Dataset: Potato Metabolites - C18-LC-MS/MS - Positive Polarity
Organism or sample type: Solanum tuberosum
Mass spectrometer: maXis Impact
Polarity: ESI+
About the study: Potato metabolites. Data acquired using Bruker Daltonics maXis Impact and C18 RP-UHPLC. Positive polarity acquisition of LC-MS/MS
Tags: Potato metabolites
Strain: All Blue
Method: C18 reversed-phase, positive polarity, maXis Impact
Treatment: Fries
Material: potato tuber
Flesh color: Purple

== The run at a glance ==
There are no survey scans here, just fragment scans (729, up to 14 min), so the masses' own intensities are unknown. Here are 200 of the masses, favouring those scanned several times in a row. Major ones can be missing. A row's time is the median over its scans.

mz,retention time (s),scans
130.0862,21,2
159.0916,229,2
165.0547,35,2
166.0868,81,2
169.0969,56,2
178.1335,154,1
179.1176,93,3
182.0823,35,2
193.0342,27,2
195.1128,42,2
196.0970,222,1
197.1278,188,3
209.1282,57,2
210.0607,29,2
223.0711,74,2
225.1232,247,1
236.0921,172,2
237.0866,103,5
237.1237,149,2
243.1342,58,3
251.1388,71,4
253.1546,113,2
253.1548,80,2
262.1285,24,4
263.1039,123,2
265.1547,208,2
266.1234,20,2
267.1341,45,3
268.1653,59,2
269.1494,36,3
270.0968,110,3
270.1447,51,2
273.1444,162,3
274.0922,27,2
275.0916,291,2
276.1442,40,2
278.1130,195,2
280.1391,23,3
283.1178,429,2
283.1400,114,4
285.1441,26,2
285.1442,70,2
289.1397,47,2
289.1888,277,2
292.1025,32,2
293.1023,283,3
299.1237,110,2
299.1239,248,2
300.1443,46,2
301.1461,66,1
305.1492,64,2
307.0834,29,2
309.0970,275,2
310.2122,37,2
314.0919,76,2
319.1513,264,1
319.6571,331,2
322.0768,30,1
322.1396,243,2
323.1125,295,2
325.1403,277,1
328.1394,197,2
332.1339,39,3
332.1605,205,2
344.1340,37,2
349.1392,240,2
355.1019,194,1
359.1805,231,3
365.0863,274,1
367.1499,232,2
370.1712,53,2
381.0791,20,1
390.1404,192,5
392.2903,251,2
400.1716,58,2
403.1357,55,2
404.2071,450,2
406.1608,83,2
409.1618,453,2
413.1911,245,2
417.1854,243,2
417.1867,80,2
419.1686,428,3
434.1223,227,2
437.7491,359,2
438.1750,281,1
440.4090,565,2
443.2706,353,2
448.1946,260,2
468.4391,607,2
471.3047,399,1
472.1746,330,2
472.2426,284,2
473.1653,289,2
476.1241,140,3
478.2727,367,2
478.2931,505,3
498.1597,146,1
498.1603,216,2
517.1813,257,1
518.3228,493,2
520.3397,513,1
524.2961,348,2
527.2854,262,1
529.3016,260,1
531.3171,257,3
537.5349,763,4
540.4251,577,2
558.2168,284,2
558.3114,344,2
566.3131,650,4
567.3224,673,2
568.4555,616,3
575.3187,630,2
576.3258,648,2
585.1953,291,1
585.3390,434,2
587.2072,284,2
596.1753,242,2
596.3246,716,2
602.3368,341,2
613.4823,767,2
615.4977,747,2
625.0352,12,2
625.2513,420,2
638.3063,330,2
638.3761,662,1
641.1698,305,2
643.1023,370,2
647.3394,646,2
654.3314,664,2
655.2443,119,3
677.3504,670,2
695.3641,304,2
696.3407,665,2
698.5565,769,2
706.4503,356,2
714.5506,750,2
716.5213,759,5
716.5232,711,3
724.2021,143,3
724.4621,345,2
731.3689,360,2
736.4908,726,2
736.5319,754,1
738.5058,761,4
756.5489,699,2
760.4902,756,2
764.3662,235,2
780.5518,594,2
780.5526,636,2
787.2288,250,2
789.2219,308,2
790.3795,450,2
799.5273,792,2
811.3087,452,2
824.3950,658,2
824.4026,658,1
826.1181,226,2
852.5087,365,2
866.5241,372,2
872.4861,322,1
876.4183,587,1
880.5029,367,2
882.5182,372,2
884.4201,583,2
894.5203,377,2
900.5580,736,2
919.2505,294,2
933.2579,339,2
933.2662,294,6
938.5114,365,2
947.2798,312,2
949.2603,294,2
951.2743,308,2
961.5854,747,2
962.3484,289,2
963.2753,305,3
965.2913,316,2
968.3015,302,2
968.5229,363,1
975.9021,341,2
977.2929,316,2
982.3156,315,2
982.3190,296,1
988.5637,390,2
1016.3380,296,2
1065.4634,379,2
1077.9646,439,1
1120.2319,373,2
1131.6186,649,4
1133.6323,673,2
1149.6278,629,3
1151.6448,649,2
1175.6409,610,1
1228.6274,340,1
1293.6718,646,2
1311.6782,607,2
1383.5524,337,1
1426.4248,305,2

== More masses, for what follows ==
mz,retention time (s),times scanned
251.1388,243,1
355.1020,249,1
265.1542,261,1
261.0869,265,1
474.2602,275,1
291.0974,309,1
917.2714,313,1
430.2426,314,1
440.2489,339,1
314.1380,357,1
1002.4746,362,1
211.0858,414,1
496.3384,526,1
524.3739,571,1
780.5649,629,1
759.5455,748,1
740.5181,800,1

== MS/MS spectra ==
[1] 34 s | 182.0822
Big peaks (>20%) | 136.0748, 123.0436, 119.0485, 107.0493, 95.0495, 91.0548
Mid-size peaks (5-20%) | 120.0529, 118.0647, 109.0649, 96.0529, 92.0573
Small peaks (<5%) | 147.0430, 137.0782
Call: Putatively Tyrosine (C9H11NO3, [M+H]+): c1cc(CC(N)C(=O)O)ccc1O. (Organic acids and derivatives > Carboxylic acids and derivatives).
Peak formulas, by exact mass:
147.0430 C9H7O2+ loss of H2O + NH3
136.0748 C8H10NO+ tyrosine immonium
123.0436 C7H7O2+ loss of C2H5NO
119.0485 C8H7O+ loss of CH5NO2
109.0649 C7H9O+ from *Cc1ccc(O)cc1
107.0493 C7H7O+ hydroxybenzyl
95.0495 C6H7O+ from *c1ccc(O)cc1
91.0548 C7H7+ benzyl/tropylium

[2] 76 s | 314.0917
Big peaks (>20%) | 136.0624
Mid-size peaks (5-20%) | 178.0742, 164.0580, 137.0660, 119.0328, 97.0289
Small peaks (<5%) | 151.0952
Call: [M+H]+ of C11H15N5O4S. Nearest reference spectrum 5'-Deoxy-5'-(methylsulfinyl)adenosine, CS(=O)CC1OC(n2cnc3c(N)ncnc32)C(O)C1O; the fit is partial, so an isomer is as likely. (Nucleosides, nucleotides, and analogues / 5'-deoxyribonucleosides).
Peak formulas, by exact mass:
164.0580 C8H8N2O2+•
136.0624 C5H6N5+
119.0328 C4H7O4+
97.0289 C5H5O2+

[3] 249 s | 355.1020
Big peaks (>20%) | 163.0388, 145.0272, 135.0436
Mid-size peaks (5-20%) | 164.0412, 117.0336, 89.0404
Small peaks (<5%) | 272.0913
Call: [M+H]+ of C16H18O9, probably Chlorogenic Acid, O=C(C=Cc1ccc(O)c(O)c1)OC1CC(O)(C(=O)O)CC(O)C1O. (p = 0.83). Class: Cinnamic acids and derivatives.
Peak formulas, by exact mass:
163.0388 C9H7O3+ caffeoyl acylium
145.0272 C9H5O2+
135.0436 C8H7O2+ from *C=Cc1ccc(O)c(O)c1
117.0336 C8H5O+
Possible structures for C16H18O9 [M+H]+ (probability):
Chlorogenic Acid, O=C(C=Cc1ccc(O)c(O)c1)OC1CC(O)(C(=O)O)CC(O)C1O (0.83)
Cryptochlorogenic acid, O=C(C=Cc1ccc(O)c(O)c1)OC1C(O)CC(O)(C(=O)O)CC1O (0.04)
something else (0.13)

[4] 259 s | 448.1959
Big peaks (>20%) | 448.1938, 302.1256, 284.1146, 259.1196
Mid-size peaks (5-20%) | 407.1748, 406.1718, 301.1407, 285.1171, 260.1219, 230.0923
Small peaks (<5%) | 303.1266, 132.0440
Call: Tentatively NC1=NC2NCC(CNc3ccc(C(=O)NC(CCC(=O)O)C(=O)O)cc3)NC2C(=O)N1 (C19H25N7O6, [M+H]+). (p = 0.58). Class: Carboxylic acids and derivatives.
Peak formulas, by exact mass:
448.1938 C19H26N7O6+ precursor
406.1718 C18H24N5O6+ loss of CH2N2
302.1256 C14H16N5O3+
259.1196 C13H15N4O2+
230.0923 C12H12N3O2+
132.0440 C8H6NO+
Possible structures for C19H25N7O6 [M+H]+ (probability):
NC1=NC2NCC(CNc3ccc(C(=O)NC(CCC(=O)O)C(=O)O)cc3)NC2C(=O)N1 (0.58)
something else (0.42)

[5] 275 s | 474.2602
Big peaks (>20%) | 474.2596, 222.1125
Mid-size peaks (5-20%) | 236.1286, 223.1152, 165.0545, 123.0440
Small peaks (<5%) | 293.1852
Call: [M+H]+ of C25H35N3O6, probably Di-dihydrocaffeoyl spermidine, O=C(CCc1ccc(O)c(O)c1)NCCCCNCCCNC(=O)CCc1ccc(O)c(O)c1. (p = 0.80). Class: Phenols.
Peak formulas, by exact mass:
474.2596 C25H36N3O6+ precursor
293.1852 C16H25N2O3+
236.1286 C13H18NO3+ from *CCCCNC(=O)CCc1ccc(O)c(O)c1
222.1125 C12H16NO3+ from *CCCNC(=O)CCc1ccc(O)c(O)c1
165.0545 C9H9O3+ from *C(=O)CCc1ccc(O)c(O)c1
123.0440 C7H7O2+ from *Cc1ccc(O)c(O)c1
Possible structures for C25H35N3O6 [M+H]+ (probability):
Di-dihydrocaffeoyl spermidine, O=C(CCc1ccc(O)c(O)c1)NCCCCNCCCNC(=O)CCc1ccc(O)c(O)c1 (0.80)
NCCCCN(CCCNC(=O)CCc1ccc(O)c(O)c1)C(=O)CCc1ccc(O)c(O)c1 (0.06)
NCCCNCCCCN(C(=O)CCc1ccc(O)c(O)c1)C(=O)CCc1ccc(O)c(O)c1 (0.03)
NCCCN(CCCCNC(=O)CCc1ccc(O)c(O)c1)C(=O)CCc1ccc(O)c(O)c1 (0.03)
something else (0.08)

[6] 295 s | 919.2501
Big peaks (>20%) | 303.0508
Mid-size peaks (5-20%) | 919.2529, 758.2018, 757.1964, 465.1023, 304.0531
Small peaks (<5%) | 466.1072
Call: [M]+ of C42H47O23; a weak lead is Delphinidin-3-coumaroyl rutinoside-5-glucoside, CC1OC(OCC2OC(Oc3cc4c(OC5OC(CO)C(O)C(O)C5O)cc(O)cc4[o+]c3-c3cc(O)c(O)c(O)c3)C(O)C(O)C2O)C(O)C(O)C1OC(=O)C=Cc1ccc(O)cc1 or something close to it. (p = 0.54). Class: Flavonoids.
Peak formulas, by exact mass:
919.2529 C42H47O23+ precursor
757.1964 C36H37O18+
465.1023 C21H21O12+
303.0508 C15H11O7+

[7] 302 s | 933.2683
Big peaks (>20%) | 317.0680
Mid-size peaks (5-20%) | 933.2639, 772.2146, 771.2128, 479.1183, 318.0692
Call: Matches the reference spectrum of Petunidin-3-coumaroyl rutinoside-5-glucoside. Formula C43H49O23, ion [M]+, structure COc1cc(-c2[o+]c3cc(O)cc(OC4OC(CO)C(O)C(O)C4O)c3cc2OC2OC(COC3OC(C)C(OC(=O)C=Cc4ccc(O)cc4)C(O)C3O)C(O)C(O)C2O)cc(O)c1O. No standard was run, so an isomer is possible. Compound class: Flavonoids.
Peak formulas, by exact mass:
933.2639 C43H49O23+ precursor
771.2128 C37H39O18+
479.1183 C22H23O12+

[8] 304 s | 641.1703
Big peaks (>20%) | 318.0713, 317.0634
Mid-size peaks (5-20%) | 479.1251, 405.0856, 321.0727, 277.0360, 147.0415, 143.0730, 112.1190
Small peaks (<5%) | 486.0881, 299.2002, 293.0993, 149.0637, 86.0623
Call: Likely Isorhamnetin-3,7-di-O-glucoside, COc1cc(-c2oc3cc(OC4OC(CO)C(O)C(O)C4O)cc(O)c3c(=O)c2OC2OC(CO)C(O)C(O)C2O)ccc1O or a close isomer (C28H32O17, [M+H]+). (p = 0.77).
Peak formulas, by exact mass:
405.0856 C12H21O15+
318.0713 C16H14O7+•
317.0634 C16H13O7+
299.2002 C20H27O2+
293.0993 C15H17O6+
277.0360 C13H9O7+

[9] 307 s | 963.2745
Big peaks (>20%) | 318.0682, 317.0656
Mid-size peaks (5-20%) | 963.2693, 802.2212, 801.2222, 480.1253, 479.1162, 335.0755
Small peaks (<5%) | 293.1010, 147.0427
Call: [M]+ of C44H51O24; a weak lead is COc1cc(C=CC(=O)OC2C(C)OC(OCC3OC(Oc4cc5c(OC6OC(CO)C(O)C(O)C6O)cc(O)cc5[o+]c4-c4cc(O)c(O)c(OC)c4)C(O)C(O)C3O)C(O)C2O)ccc1O or something close to it. (p = 0.53). Class: Flavonoids.
Peak formulas, by exact mass:
963.2693 C44H51O24+ precursor
801.2222 C38H41O19+
479.1162 C22H23O12+
335.0755 C16H15O8+
317.0656 C16H13O7+
293.1010 C15H17O6+
147.0427 C9H7O2+
Possible structures for C44H51O24 [M]+ (probability):
COc1cc(C=CC(=O)OC2C(C)OC(OCC3OC(Oc4cc5c(OC6OC(CO)C(O)C(O)C6O)cc(O)cc5[o+]c4-c4cc(O)c(O)c(OC)c4)C(O)C(O)C3O)C(O)C2O)ccc1O (0.33)
COc1ccc(C=CC(=O)OC2C(C)OC(OCC3OC(Oc4cc5c(OC6OC(CO)C(O)C(O)C6O)cc(O)cc5[o+]c4-c4cc(O)c(O)c(OC)c4)C(O)C(O)C3O)C(O)C2O)cc1O (0.04)
COc1cc(C=CC(=O)OC2C(O)C(C)OC(OC3C(CO)OC(Oc4cc5c(OC6OC(CO)C(O)C(O)C6O)cc(O)cc5[o+]c4-c4cc(O)c(O)c(OC)c4)C(O)C3O)C2O)ccc1O (0.04)
something else (0.59)

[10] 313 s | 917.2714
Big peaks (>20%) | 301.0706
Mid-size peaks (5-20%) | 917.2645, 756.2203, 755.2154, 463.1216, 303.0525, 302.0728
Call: C43H49O22, [M]+, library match (level 2). SMILES C1(COC2OC(C)C(OC(=O)C=Cc3ccc(O)cc3)C(O)C2O)OC(Oc2cc3c(OC4OC(CO)C(O)C(O)C4O)cccc3[o+]c2-c2cc(O)c(O)c(OC)c2)C(O)C(O)C1O Regioisomers cannot be ruled out by MS2.
Peak formulas, by exact mass:
917.2645 C43H49O22+ precursor
755.2154 C37H39O17+
463.1216 C22H23O11+
301.0706 C16H13O6+

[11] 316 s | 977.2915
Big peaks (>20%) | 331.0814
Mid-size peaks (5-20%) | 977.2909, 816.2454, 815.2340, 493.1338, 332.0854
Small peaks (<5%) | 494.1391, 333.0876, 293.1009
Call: [M]+ of C45H53O24; a weak lead is COc1cc(C=CC(=O)OC2C(C)OC(OCC3OC(Oc4cc5c(OC6OC(CO)C(O)C(O)C6O)cc(O)cc5[o+]c4-c4cc(OC)c(O)c(OC)c4)C(O)C(O)C3O)C(O)C2O)ccc1O or something close to it. (p = 0.52). Class: Flavonoids.
Peak formulas, by exact mass:
977.2909 C45H53O24+ precursor
815.2340 C39H43O19+
493.1338 C23H25O12+
331.0814 C17H15O7+
293.1009 C15H17O6+

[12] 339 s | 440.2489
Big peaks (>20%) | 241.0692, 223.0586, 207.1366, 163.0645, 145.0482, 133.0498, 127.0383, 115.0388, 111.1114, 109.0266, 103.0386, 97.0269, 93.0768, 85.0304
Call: [M+NH4]+ of C19H34O10; a weak lead is 1-Octen-3-yl primeveroside, C=CC(CCCCC)OC1OC(COC2OCC(O)C(O)C2O)C(O)C(O)C1O or something close to it. (p = 0.65). Class: Fatty Acyls.
Peak formulas, by exact mass:
241.0692 C11H13O6+
223.0586 C11H11O5+
207.1366 C13H19O2+
145.0482 C6H9O4+
133.0498 C5H9O4+
127.0383 C6H7O3+
115.0388 C5H7O3+
103.0386 C4H7O3+
Possible structures for C19H34O10 [M+NH4]+ (probability):
1-Octen-3-yl primeveroside, C=CC(CCCCC)OC1OC(COC2OCC(O)C(O)C2O)C(O)C(O)C1O (0.15)
something else (0.85)

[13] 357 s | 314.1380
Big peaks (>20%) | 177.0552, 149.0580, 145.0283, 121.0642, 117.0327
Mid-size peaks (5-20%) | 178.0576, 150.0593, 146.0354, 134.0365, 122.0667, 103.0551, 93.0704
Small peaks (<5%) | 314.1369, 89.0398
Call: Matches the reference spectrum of feruloyltyramine. Formula C18H19NO4, ion [M+H]+, structure COc1cc(C=CC(O)=NCCc2ccc(O)cc2)ccc1O. Class: Benzenoids > Phenols.
Peak formulas, by exact mass:
314.1369 C18H20NO4+ precursor
177.0552 C10H9O3+
145.0283 C9H5O2+
121.0642 C8H9O+ from *CCc1ccc(O)cc1
117.0327 C8H5O+
103.0551 C8H7+
93.0704 C7H9+

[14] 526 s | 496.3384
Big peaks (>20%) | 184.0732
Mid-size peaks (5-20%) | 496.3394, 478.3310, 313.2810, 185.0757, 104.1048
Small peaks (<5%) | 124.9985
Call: [M]+ of C24H51NO7P. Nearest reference: LPC 16:0; the fit is partial. Belongs to lysophosphatidylcholine.
Peak formulas, by exact mass:
496.3394 C24H51NO7P+ precursor
478.3310 C24H49NO6P+ loss of H2O
184.0732 C5H15NO4P+
124.9985 C2H6O4P+

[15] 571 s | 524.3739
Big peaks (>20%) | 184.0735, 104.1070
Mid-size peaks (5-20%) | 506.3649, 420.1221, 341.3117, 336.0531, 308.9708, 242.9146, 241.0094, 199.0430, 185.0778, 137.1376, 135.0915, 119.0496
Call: [M+H]+ of LPC 18:0, C26H54NO7P (rule-based lipid annotation).
Peak formulas, by exact mass:
184.0735 C5H15NO4P+
119.0496 C8H7O+
104.1070 C5H14NO+

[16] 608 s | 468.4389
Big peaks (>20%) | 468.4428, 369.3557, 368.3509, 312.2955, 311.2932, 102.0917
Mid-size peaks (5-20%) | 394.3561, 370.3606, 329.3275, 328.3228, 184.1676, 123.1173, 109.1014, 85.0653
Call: [M+H]+ of C29H57NO3; a weak lead is CCCCCCCCCCCCCCCCCC(=O)OCCN1C(C)(C)CC(O)CC1(C)C or something close to it. (p = 0.60). Class: Fatty Acyls.
Peak formulas, by exact mass:
468.4428 C29H58NO3+ precursor
368.3509 C23H46NO2+
328.3228 C20H42NO2+
311.2932 C20H39O2+
123.1173 C9H15+
109.1014 C8H13+
102.0917 C5H12NO+
85.0653 C5H9O+

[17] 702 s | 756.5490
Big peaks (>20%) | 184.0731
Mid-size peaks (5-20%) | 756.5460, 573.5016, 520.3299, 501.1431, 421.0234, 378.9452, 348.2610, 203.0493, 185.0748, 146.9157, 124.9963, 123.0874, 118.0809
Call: Level 3: PC 34:3 | C42H78NO8P | [M+H]+. Sum composition; the individual chains are not resolved.
Peak formulas, by exact mass:
756.5460 C42H79NO8P+ precursor
184.0731 C5H15NO4P+

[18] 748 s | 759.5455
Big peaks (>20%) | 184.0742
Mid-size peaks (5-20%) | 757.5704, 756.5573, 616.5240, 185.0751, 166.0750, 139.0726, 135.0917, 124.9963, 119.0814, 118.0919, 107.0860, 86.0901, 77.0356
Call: A weak lead: SM 39:8;O2, C44H75N2O6P, [M+H]+. (p = 0.65).
Peak formulas, by exact mass:
135.0917 C8H11N2+
119.0814 C4H11N2O2+
107.0860 C8H11+

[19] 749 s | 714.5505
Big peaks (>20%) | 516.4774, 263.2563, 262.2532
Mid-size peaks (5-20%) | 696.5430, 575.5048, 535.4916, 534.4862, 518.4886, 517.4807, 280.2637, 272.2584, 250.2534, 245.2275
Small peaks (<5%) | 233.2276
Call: A weak lead: HexCer 34:2;O3, C40H75NO9, [M+H]+. (p = 0.53).
Peak formulas, by exact mass:
696.5430 C40H74NO8+ loss of H2O
575.5048 C37H67O4+
534.4862 C34H64NO3+
518.4886 C34H64NO2+
516.4774 C34H62NO2+
280.2637 C18H34NO+
272.2584 C16H34NO2+
262.2532 C18H32N+
250.2534 C17H32N+
245.2275 C18H29+
233.2276 C17H29+

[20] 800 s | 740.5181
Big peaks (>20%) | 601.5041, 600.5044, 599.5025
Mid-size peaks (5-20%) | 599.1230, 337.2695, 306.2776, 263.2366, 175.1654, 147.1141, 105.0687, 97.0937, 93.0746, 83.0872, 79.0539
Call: PE 36:4, C41H74NO8P, [M+H]+; phosphatidylethanolamine by its class-specific fragments.
Peak formulas, by exact mass:
599.5025 C39H67O4+
306.2776 C20H36NO+
263.2366 C18H31O+
105.0687 C8H9+
79.0539 C6H7+

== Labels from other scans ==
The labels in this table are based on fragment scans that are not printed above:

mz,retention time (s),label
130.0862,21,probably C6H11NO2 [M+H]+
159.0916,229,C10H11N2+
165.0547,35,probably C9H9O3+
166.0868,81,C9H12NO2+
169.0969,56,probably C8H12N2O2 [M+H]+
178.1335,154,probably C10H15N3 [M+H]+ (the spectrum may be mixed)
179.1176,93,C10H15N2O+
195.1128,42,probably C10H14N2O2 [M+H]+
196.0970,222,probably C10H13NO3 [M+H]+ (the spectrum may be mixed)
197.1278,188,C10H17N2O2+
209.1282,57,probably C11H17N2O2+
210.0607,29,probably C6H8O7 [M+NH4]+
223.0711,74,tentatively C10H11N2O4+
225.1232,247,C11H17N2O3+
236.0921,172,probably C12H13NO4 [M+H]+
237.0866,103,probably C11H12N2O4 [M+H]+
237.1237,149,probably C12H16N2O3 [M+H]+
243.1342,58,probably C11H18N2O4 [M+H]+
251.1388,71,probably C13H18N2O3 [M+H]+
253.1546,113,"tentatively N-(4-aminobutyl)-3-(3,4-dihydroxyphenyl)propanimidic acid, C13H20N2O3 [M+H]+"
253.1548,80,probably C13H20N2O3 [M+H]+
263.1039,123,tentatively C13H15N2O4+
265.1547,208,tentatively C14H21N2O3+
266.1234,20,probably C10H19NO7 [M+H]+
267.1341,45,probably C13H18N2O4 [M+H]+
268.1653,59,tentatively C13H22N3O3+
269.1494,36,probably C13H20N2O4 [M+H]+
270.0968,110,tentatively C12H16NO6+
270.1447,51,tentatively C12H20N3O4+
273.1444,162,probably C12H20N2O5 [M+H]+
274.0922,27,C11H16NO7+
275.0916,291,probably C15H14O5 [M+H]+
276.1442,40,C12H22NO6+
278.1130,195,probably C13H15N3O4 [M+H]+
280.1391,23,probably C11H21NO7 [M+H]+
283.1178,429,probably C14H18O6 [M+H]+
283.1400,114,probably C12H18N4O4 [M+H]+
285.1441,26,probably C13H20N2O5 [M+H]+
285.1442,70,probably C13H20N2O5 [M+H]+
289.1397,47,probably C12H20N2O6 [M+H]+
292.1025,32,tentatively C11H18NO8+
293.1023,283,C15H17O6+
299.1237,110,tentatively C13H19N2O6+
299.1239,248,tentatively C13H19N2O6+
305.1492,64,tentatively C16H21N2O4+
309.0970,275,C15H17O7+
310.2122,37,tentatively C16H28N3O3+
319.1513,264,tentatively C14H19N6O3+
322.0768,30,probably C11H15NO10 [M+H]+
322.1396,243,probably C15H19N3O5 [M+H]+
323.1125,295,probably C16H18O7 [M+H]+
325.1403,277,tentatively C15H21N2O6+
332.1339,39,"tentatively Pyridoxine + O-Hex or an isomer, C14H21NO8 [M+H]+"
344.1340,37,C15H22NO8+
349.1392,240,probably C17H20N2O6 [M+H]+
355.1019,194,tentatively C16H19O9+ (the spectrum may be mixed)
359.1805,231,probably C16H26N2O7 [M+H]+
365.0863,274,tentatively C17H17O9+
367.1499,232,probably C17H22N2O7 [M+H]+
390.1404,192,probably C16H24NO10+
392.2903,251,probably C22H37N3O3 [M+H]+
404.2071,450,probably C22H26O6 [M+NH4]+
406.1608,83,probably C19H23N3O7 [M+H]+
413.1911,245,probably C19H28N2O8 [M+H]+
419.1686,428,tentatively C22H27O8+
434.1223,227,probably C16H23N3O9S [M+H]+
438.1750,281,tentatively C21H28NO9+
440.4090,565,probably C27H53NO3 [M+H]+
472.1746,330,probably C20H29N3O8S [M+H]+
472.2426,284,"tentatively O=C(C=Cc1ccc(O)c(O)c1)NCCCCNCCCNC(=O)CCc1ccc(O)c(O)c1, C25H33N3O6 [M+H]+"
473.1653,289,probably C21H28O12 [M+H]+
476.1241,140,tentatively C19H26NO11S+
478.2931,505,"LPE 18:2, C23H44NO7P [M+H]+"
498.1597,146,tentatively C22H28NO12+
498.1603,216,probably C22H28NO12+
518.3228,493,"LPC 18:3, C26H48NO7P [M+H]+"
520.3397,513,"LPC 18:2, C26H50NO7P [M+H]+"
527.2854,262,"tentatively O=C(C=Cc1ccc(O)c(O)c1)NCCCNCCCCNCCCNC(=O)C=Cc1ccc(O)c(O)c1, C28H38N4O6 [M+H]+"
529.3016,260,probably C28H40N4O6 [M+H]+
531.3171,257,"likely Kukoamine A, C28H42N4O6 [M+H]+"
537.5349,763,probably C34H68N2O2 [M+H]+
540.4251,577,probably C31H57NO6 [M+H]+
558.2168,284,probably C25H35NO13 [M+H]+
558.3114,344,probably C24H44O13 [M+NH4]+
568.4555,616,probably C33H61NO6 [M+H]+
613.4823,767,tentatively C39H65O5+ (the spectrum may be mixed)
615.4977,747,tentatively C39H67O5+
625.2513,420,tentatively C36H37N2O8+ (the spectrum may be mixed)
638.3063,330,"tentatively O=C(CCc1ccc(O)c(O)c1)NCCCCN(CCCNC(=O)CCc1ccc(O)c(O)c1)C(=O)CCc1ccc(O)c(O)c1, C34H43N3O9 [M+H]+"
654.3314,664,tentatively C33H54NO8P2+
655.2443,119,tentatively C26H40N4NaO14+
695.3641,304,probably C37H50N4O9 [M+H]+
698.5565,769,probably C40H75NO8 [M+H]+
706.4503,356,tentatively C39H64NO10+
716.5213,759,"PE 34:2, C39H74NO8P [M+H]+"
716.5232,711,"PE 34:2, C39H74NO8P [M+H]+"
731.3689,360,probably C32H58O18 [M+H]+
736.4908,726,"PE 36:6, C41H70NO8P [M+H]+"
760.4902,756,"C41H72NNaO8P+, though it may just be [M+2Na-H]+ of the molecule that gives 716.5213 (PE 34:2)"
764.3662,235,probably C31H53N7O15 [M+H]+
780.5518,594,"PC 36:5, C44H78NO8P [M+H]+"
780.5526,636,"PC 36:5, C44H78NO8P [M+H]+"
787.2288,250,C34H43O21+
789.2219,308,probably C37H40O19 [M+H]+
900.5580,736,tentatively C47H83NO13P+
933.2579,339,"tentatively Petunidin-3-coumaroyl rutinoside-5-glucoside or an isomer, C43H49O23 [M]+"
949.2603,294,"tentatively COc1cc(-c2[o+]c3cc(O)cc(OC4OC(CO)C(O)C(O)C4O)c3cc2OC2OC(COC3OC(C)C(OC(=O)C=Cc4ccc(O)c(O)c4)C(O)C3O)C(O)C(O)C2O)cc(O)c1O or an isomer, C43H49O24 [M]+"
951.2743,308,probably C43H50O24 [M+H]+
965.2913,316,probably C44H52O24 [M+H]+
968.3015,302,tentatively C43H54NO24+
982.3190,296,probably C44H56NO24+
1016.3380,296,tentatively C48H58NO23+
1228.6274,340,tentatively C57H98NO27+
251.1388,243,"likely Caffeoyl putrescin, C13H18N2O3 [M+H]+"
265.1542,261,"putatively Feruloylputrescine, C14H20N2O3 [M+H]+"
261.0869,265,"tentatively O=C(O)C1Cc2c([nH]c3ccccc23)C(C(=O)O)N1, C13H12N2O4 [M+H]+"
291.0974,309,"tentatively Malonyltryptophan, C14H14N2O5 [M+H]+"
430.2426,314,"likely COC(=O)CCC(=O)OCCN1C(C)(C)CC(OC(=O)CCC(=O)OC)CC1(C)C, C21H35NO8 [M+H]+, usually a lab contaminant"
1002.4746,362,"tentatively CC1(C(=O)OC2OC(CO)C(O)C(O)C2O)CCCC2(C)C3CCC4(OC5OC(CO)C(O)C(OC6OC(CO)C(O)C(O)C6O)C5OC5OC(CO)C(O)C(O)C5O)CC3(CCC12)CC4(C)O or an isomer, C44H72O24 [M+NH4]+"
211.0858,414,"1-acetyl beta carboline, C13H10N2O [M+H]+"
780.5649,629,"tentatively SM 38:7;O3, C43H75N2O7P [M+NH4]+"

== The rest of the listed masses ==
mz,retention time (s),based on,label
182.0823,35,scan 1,"putatively Tyrosine, C9H11NO3 [M+H]+"
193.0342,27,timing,probably [M+H]+ of the molecule that gives 210.0607 (C6H8O7)
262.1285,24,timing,probably [M+H-H2O]+ of the molecule that gives 280.1391 (C11H21NO7)
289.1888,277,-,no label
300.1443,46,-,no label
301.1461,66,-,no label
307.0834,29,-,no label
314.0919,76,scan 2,"tentatively 5'-Deoxy-5'-(methylsulfinyl)adenosine or an isomer, C11H15N5O4S [M+H]+"
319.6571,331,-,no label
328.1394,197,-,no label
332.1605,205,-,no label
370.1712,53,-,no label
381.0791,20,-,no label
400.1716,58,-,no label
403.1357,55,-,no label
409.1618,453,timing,probably [M+Na]+ of the molecule that gives 404.2071 (C22H26O6)
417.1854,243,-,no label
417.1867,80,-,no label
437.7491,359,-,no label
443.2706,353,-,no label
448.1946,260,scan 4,"tentatively NC1=NC2NCC(CNc3ccc(C(=O)NC(CCC(=O)O)C(=O)O)cc3)NC2C(=O)N1, C19H25N7O6 [M+H]+"
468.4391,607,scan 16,"tentatively CCCCCCCCCCCCCCCCCC(=O)OCCN1C(C)(C)CC(O)CC1(C)C or an isomer, C29H57NO3 [M+H]+, usually a lab contaminant"
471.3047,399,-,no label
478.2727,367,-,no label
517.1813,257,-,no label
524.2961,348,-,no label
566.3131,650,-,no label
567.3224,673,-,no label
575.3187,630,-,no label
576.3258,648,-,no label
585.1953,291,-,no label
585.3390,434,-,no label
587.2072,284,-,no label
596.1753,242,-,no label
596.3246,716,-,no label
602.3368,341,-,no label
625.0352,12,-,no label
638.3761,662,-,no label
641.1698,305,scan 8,"likely Isorhamnetin-3,7-di-O-glucoside or an isomer, C28H32O17 [M+H]+"
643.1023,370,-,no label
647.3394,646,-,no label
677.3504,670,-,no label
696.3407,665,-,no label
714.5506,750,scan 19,"tentatively HexCer 34:2;O3, C40H75NO9 [M+H]+"
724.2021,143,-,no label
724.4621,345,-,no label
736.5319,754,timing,probably [M+Na]+ of the molecule that gives 714.5506 (tentatively HexCer 34:2;O3)
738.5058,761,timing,probably [M+Na]+ of the molecule that gives 716.5213 (PE 34:2)
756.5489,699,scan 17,"PC 34:3, C42H78NO8P [M+H]+"
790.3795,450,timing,probably [2M+NH4]+ of the molecule that gives 404.2071 (C22H26O6)
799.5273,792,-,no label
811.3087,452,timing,probably [2M+K]+ of the molecule that gives 404.2071 (C22H26O6)
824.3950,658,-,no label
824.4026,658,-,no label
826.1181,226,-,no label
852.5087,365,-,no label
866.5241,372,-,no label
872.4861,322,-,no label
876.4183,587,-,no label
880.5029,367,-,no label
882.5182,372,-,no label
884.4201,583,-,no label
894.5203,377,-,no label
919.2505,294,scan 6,"tentatively Delphinidin-3-coumaroyl rutinoside-5-glucoside or an isomer, C42H47O23 [M]+"
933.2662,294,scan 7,"putatively Petunidin-3-coumaroyl rutinoside-5-glucoside or an isomer, C43H49O23 [M]+"
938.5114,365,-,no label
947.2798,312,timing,probably [M+H-H2O]+ of the molecule that gives 965.2913 (C44H52O24)
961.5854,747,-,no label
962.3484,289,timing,probably [2M+NH4]+ of the molecule that gives 473.1653 (C21H28O12)
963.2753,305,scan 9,"tentatively COc1cc(C=CC(=O)OC2C(C)OC(OCC3OC(Oc4cc5c(OC6OC(CO)C(O)C(O)C6O)cc(O)cc5[o+]c4-c4cc(O)c(O)c(OC)c4)C(O)C(O)C3O)C(O)C2O)ccc1O or an isomer, C44H51O24 [M]+"
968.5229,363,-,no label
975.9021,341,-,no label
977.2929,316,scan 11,"tentatively COc1cc(C=CC(=O)OC2C(C)OC(OCC3OC(Oc4cc5c(OC6OC(CO)C(O)C(O)C6O)cc(O)cc5[o+]c4-c4cc(OC)c(O)c(OC)c4)C(O)C(O)C3O)C(O)C2O)ccc1O or an isomer, C45H53O24 [M]+"
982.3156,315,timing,probably [M+NH4]+ of the molecule that gives 965.2913 (C44H52O24)
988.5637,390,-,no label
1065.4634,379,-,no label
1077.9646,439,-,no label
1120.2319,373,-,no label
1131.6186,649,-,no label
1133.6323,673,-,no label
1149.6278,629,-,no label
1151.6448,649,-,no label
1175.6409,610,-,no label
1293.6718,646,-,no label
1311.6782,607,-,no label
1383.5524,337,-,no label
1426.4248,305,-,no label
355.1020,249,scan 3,"likely Chlorogenic Acid, C16H18O9 [M+H]+"
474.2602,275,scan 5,"likely Di-dihydrocaffeoyl spermidine, C25H35N3O6 [M+H]+"
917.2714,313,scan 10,"putatively COc1cc(-c2[o+]c3cccc(OC4OC(CO)C(O)C(O)C4O)c3cc2OC2OC(COC3OC(C)C(OC(=O)C=Cc4ccc(O)cc4)C(O)C3O)C(O)C(O)C2O)cc(O)c1O or an isomer, C43H49O22 [M]+"
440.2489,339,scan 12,"tentatively 1-Octen-3-yl primeveroside or an isomer, C19H34O10 [M+NH4]+"
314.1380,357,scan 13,"putatively feruloyltyramine, C18H19NO4 [M+H]+"
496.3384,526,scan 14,"tentatively LPC 16:0 or an isomer, C24H51NO7P [M]+"
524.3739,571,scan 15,"LPC 18:0, C26H54NO7P [M+H]+"
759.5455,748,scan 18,"tentatively SM 39:8;O2, C44H75N2O6P [M+H]+"
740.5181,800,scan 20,"PE 36:4, C41H74NO8P [M+H]+"

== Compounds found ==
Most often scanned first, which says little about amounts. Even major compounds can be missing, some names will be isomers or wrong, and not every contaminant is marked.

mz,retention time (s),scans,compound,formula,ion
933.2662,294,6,putatively Petunidin-3-coumaroyl rutinoside-5-glucoside or an isomer,C43H49O23,[M]+
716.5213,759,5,PE 34:2,C39H74NO8P,[M+H]+
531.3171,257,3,likely Kukoamine A,C28H42N4O6,[M+H]+
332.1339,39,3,tentatively Pyridoxine + O-Hex or an isomer,C14H21NO8,[M+H]+
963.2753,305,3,tentatively COc1cc(C=CC(=O)OC2C(C)OC(OCC3OC(Oc4cc5c(OC6OC(CO)C(O)C(O)C6O)cc(O)cc5[o+]c4-c4cc(O)c(O)c(OC)c4)C(O)C(O)C3O)C(O)C2O)ccc1O or an isomer,C44H51O24,[M]+
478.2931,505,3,LPE 18:2,C23H44NO7P,[M+H]+
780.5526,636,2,PC 36:5,C44H78NO8P,[M+H]+
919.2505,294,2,tentatively Delphinidin-3-coumaroyl rutinoside-5-glucoside or an isomer,C42H47O23,[M]+
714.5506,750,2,tentatively HexCer 34:2;O3,C40H75NO9,[M+H]+
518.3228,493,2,LPC 18:3,C26H48NO7P,[M+H]+
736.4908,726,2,PE 36:6,C41H70NO8P,[M+H]+
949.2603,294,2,tentatively COc1cc(-c2[o+]c3cc(O)cc(OC4OC(CO)C(O)C(O)C4O)c3cc2OC2OC(COC3OC(C)C(OC(=O)C=Cc4ccc(O)c(O)c4)C(O)C3O)C(O)C(O)C2O)cc(O)c1O or an isomer,C43H49O24,[M]+
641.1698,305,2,"likely Isorhamnetin-3,7-di-O-glucoside or an isomer",C28H32O17,[M+H]+
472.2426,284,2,tentatively O=C(C=Cc1ccc(O)c(O)c1)NCCCCNCCCNC(=O)CCc1ccc(O)c(O)c1,C25H33N3O6,[M+H]+
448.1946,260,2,tentatively NC1=NC2NCC(CNc3ccc(C(=O)NC(CCC(=O)O)C(=O)O)cc3)NC2C(=O)N1,C19H25N7O6,[M+H]+
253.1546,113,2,"tentatively N-(4-aminobutyl)-3-(3,4-dihydroxyphenyl)propanimidic acid",C13H20N2O3,[M+H]+
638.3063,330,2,tentatively O=C(CCc1ccc(O)c(O)c1)NCCCCN(CCCNC(=O)CCc1ccc(O)c(O)c1)C(=O)CCc1ccc(O)c(O)c1,C34H43N3O9,[M+H]+
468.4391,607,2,"tentatively CCCCCCCCCCCCCCCCCC(=O)OCCN1C(C)(C)CC(O)CC1(C)C or an isomer, usually a lab contaminant",C29H57NO3,[M+H]+
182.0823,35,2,putatively Tyrosine,C9H11NO3,[M+H]+
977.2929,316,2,tentatively COc1cc(C=CC(=O)OC2C(C)OC(OCC3OC(Oc4cc5c(OC6OC(CO)C(O)C(O)C6O)cc(O)cc5[o+]c4-c4cc(OC)c(O)c(OC)c4)C(O)C(O)C3O)C(O)C2O)ccc1O or an isomer,C45H53O24,[M]+
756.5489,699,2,PC 34:3,C42H78NO8P,[M+H]+
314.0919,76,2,tentatively 5'-Deoxy-5'-(methylsulfinyl)adenosine or an isomer,C11H15N5O4S,[M+H]+
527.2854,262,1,tentatively O=C(C=Cc1ccc(O)c(O)c1)NCCCNCCCCNCCCNC(=O)C=Cc1ccc(O)c(O)c1,C28H38N4O6,[M+H]+
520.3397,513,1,LPC 18:2,C26H50NO7P,[M+H]+
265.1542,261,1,putatively Feruloylputrescine,C14H20N2O3,[M+H]+
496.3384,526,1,tentatively LPC 16:0 or an isomer,C24H51NO7P,[M]+
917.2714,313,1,putatively COc1cc(-c2[o+]c3cccc(OC4OC(CO)C(O)C(O)C4O)c3cc2OC2OC(COC3OC(C)C(OC(=O)C=Cc4ccc(O)cc4)C(O)C3O)C(O)C(O)C2O)cc(O)c1O or an isomer,C43H49O22,[M]+
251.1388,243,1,likely Caffeoyl putrescin,C13H18N2O3,[M+H]+
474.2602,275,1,likely Di-dihydrocaffeoyl spermidine,C25H35N3O6,[M+H]+
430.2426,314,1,"likely COC(=O)CCC(=O)OCCN1C(C)(C)CC(OC(=O)CCC(=O)OC)CC1(C)C, usually a lab contaminant",C21H35NO8,[M+H]+
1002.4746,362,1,tentatively CC1(C(=O)OC2OC(CO)C(O)C(O)C2O)CCCC2(C)C3CCC4(OC5OC(CO)C(O)C(OC6OC(CO)C(O)C(O)C6O)C5OC5OC(CO)C(O)C(O)C5O)CC3(CCC12)CC4(C)O or an isomer,C44H72O24,[M+NH4]+
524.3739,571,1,LPC 18:0,C26H54NO7P,[M+H]+
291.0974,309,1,tentatively Malonyltryptophan,C14H14N2O5,[M+H]+
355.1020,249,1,likely Chlorogenic Acid,C16H18O9,[M+H]+
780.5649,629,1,tentatively SM 38:7;O3,C43H75N2O7P,[M+NH4]+
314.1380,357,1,putatively feruloyltyramine,C18H19NO4,[M+H]+
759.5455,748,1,tentatively SM 39:8;O2,C44H75N2O6P,[M+H]+
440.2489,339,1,tentatively 1-Octen-3-yl primeveroside or an isomer,C19H34O10,[M+NH4]+
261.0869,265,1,tentatively O=C(O)C1Cc2c([nH]c3ccccc23)C(C(=O)O)N1,C13H12N2O4,[M+H]+
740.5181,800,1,PE 36:4,C41H74NO8P,[M+H]+
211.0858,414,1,1-acetyl beta carboline,C13H10N2O,[M+H]+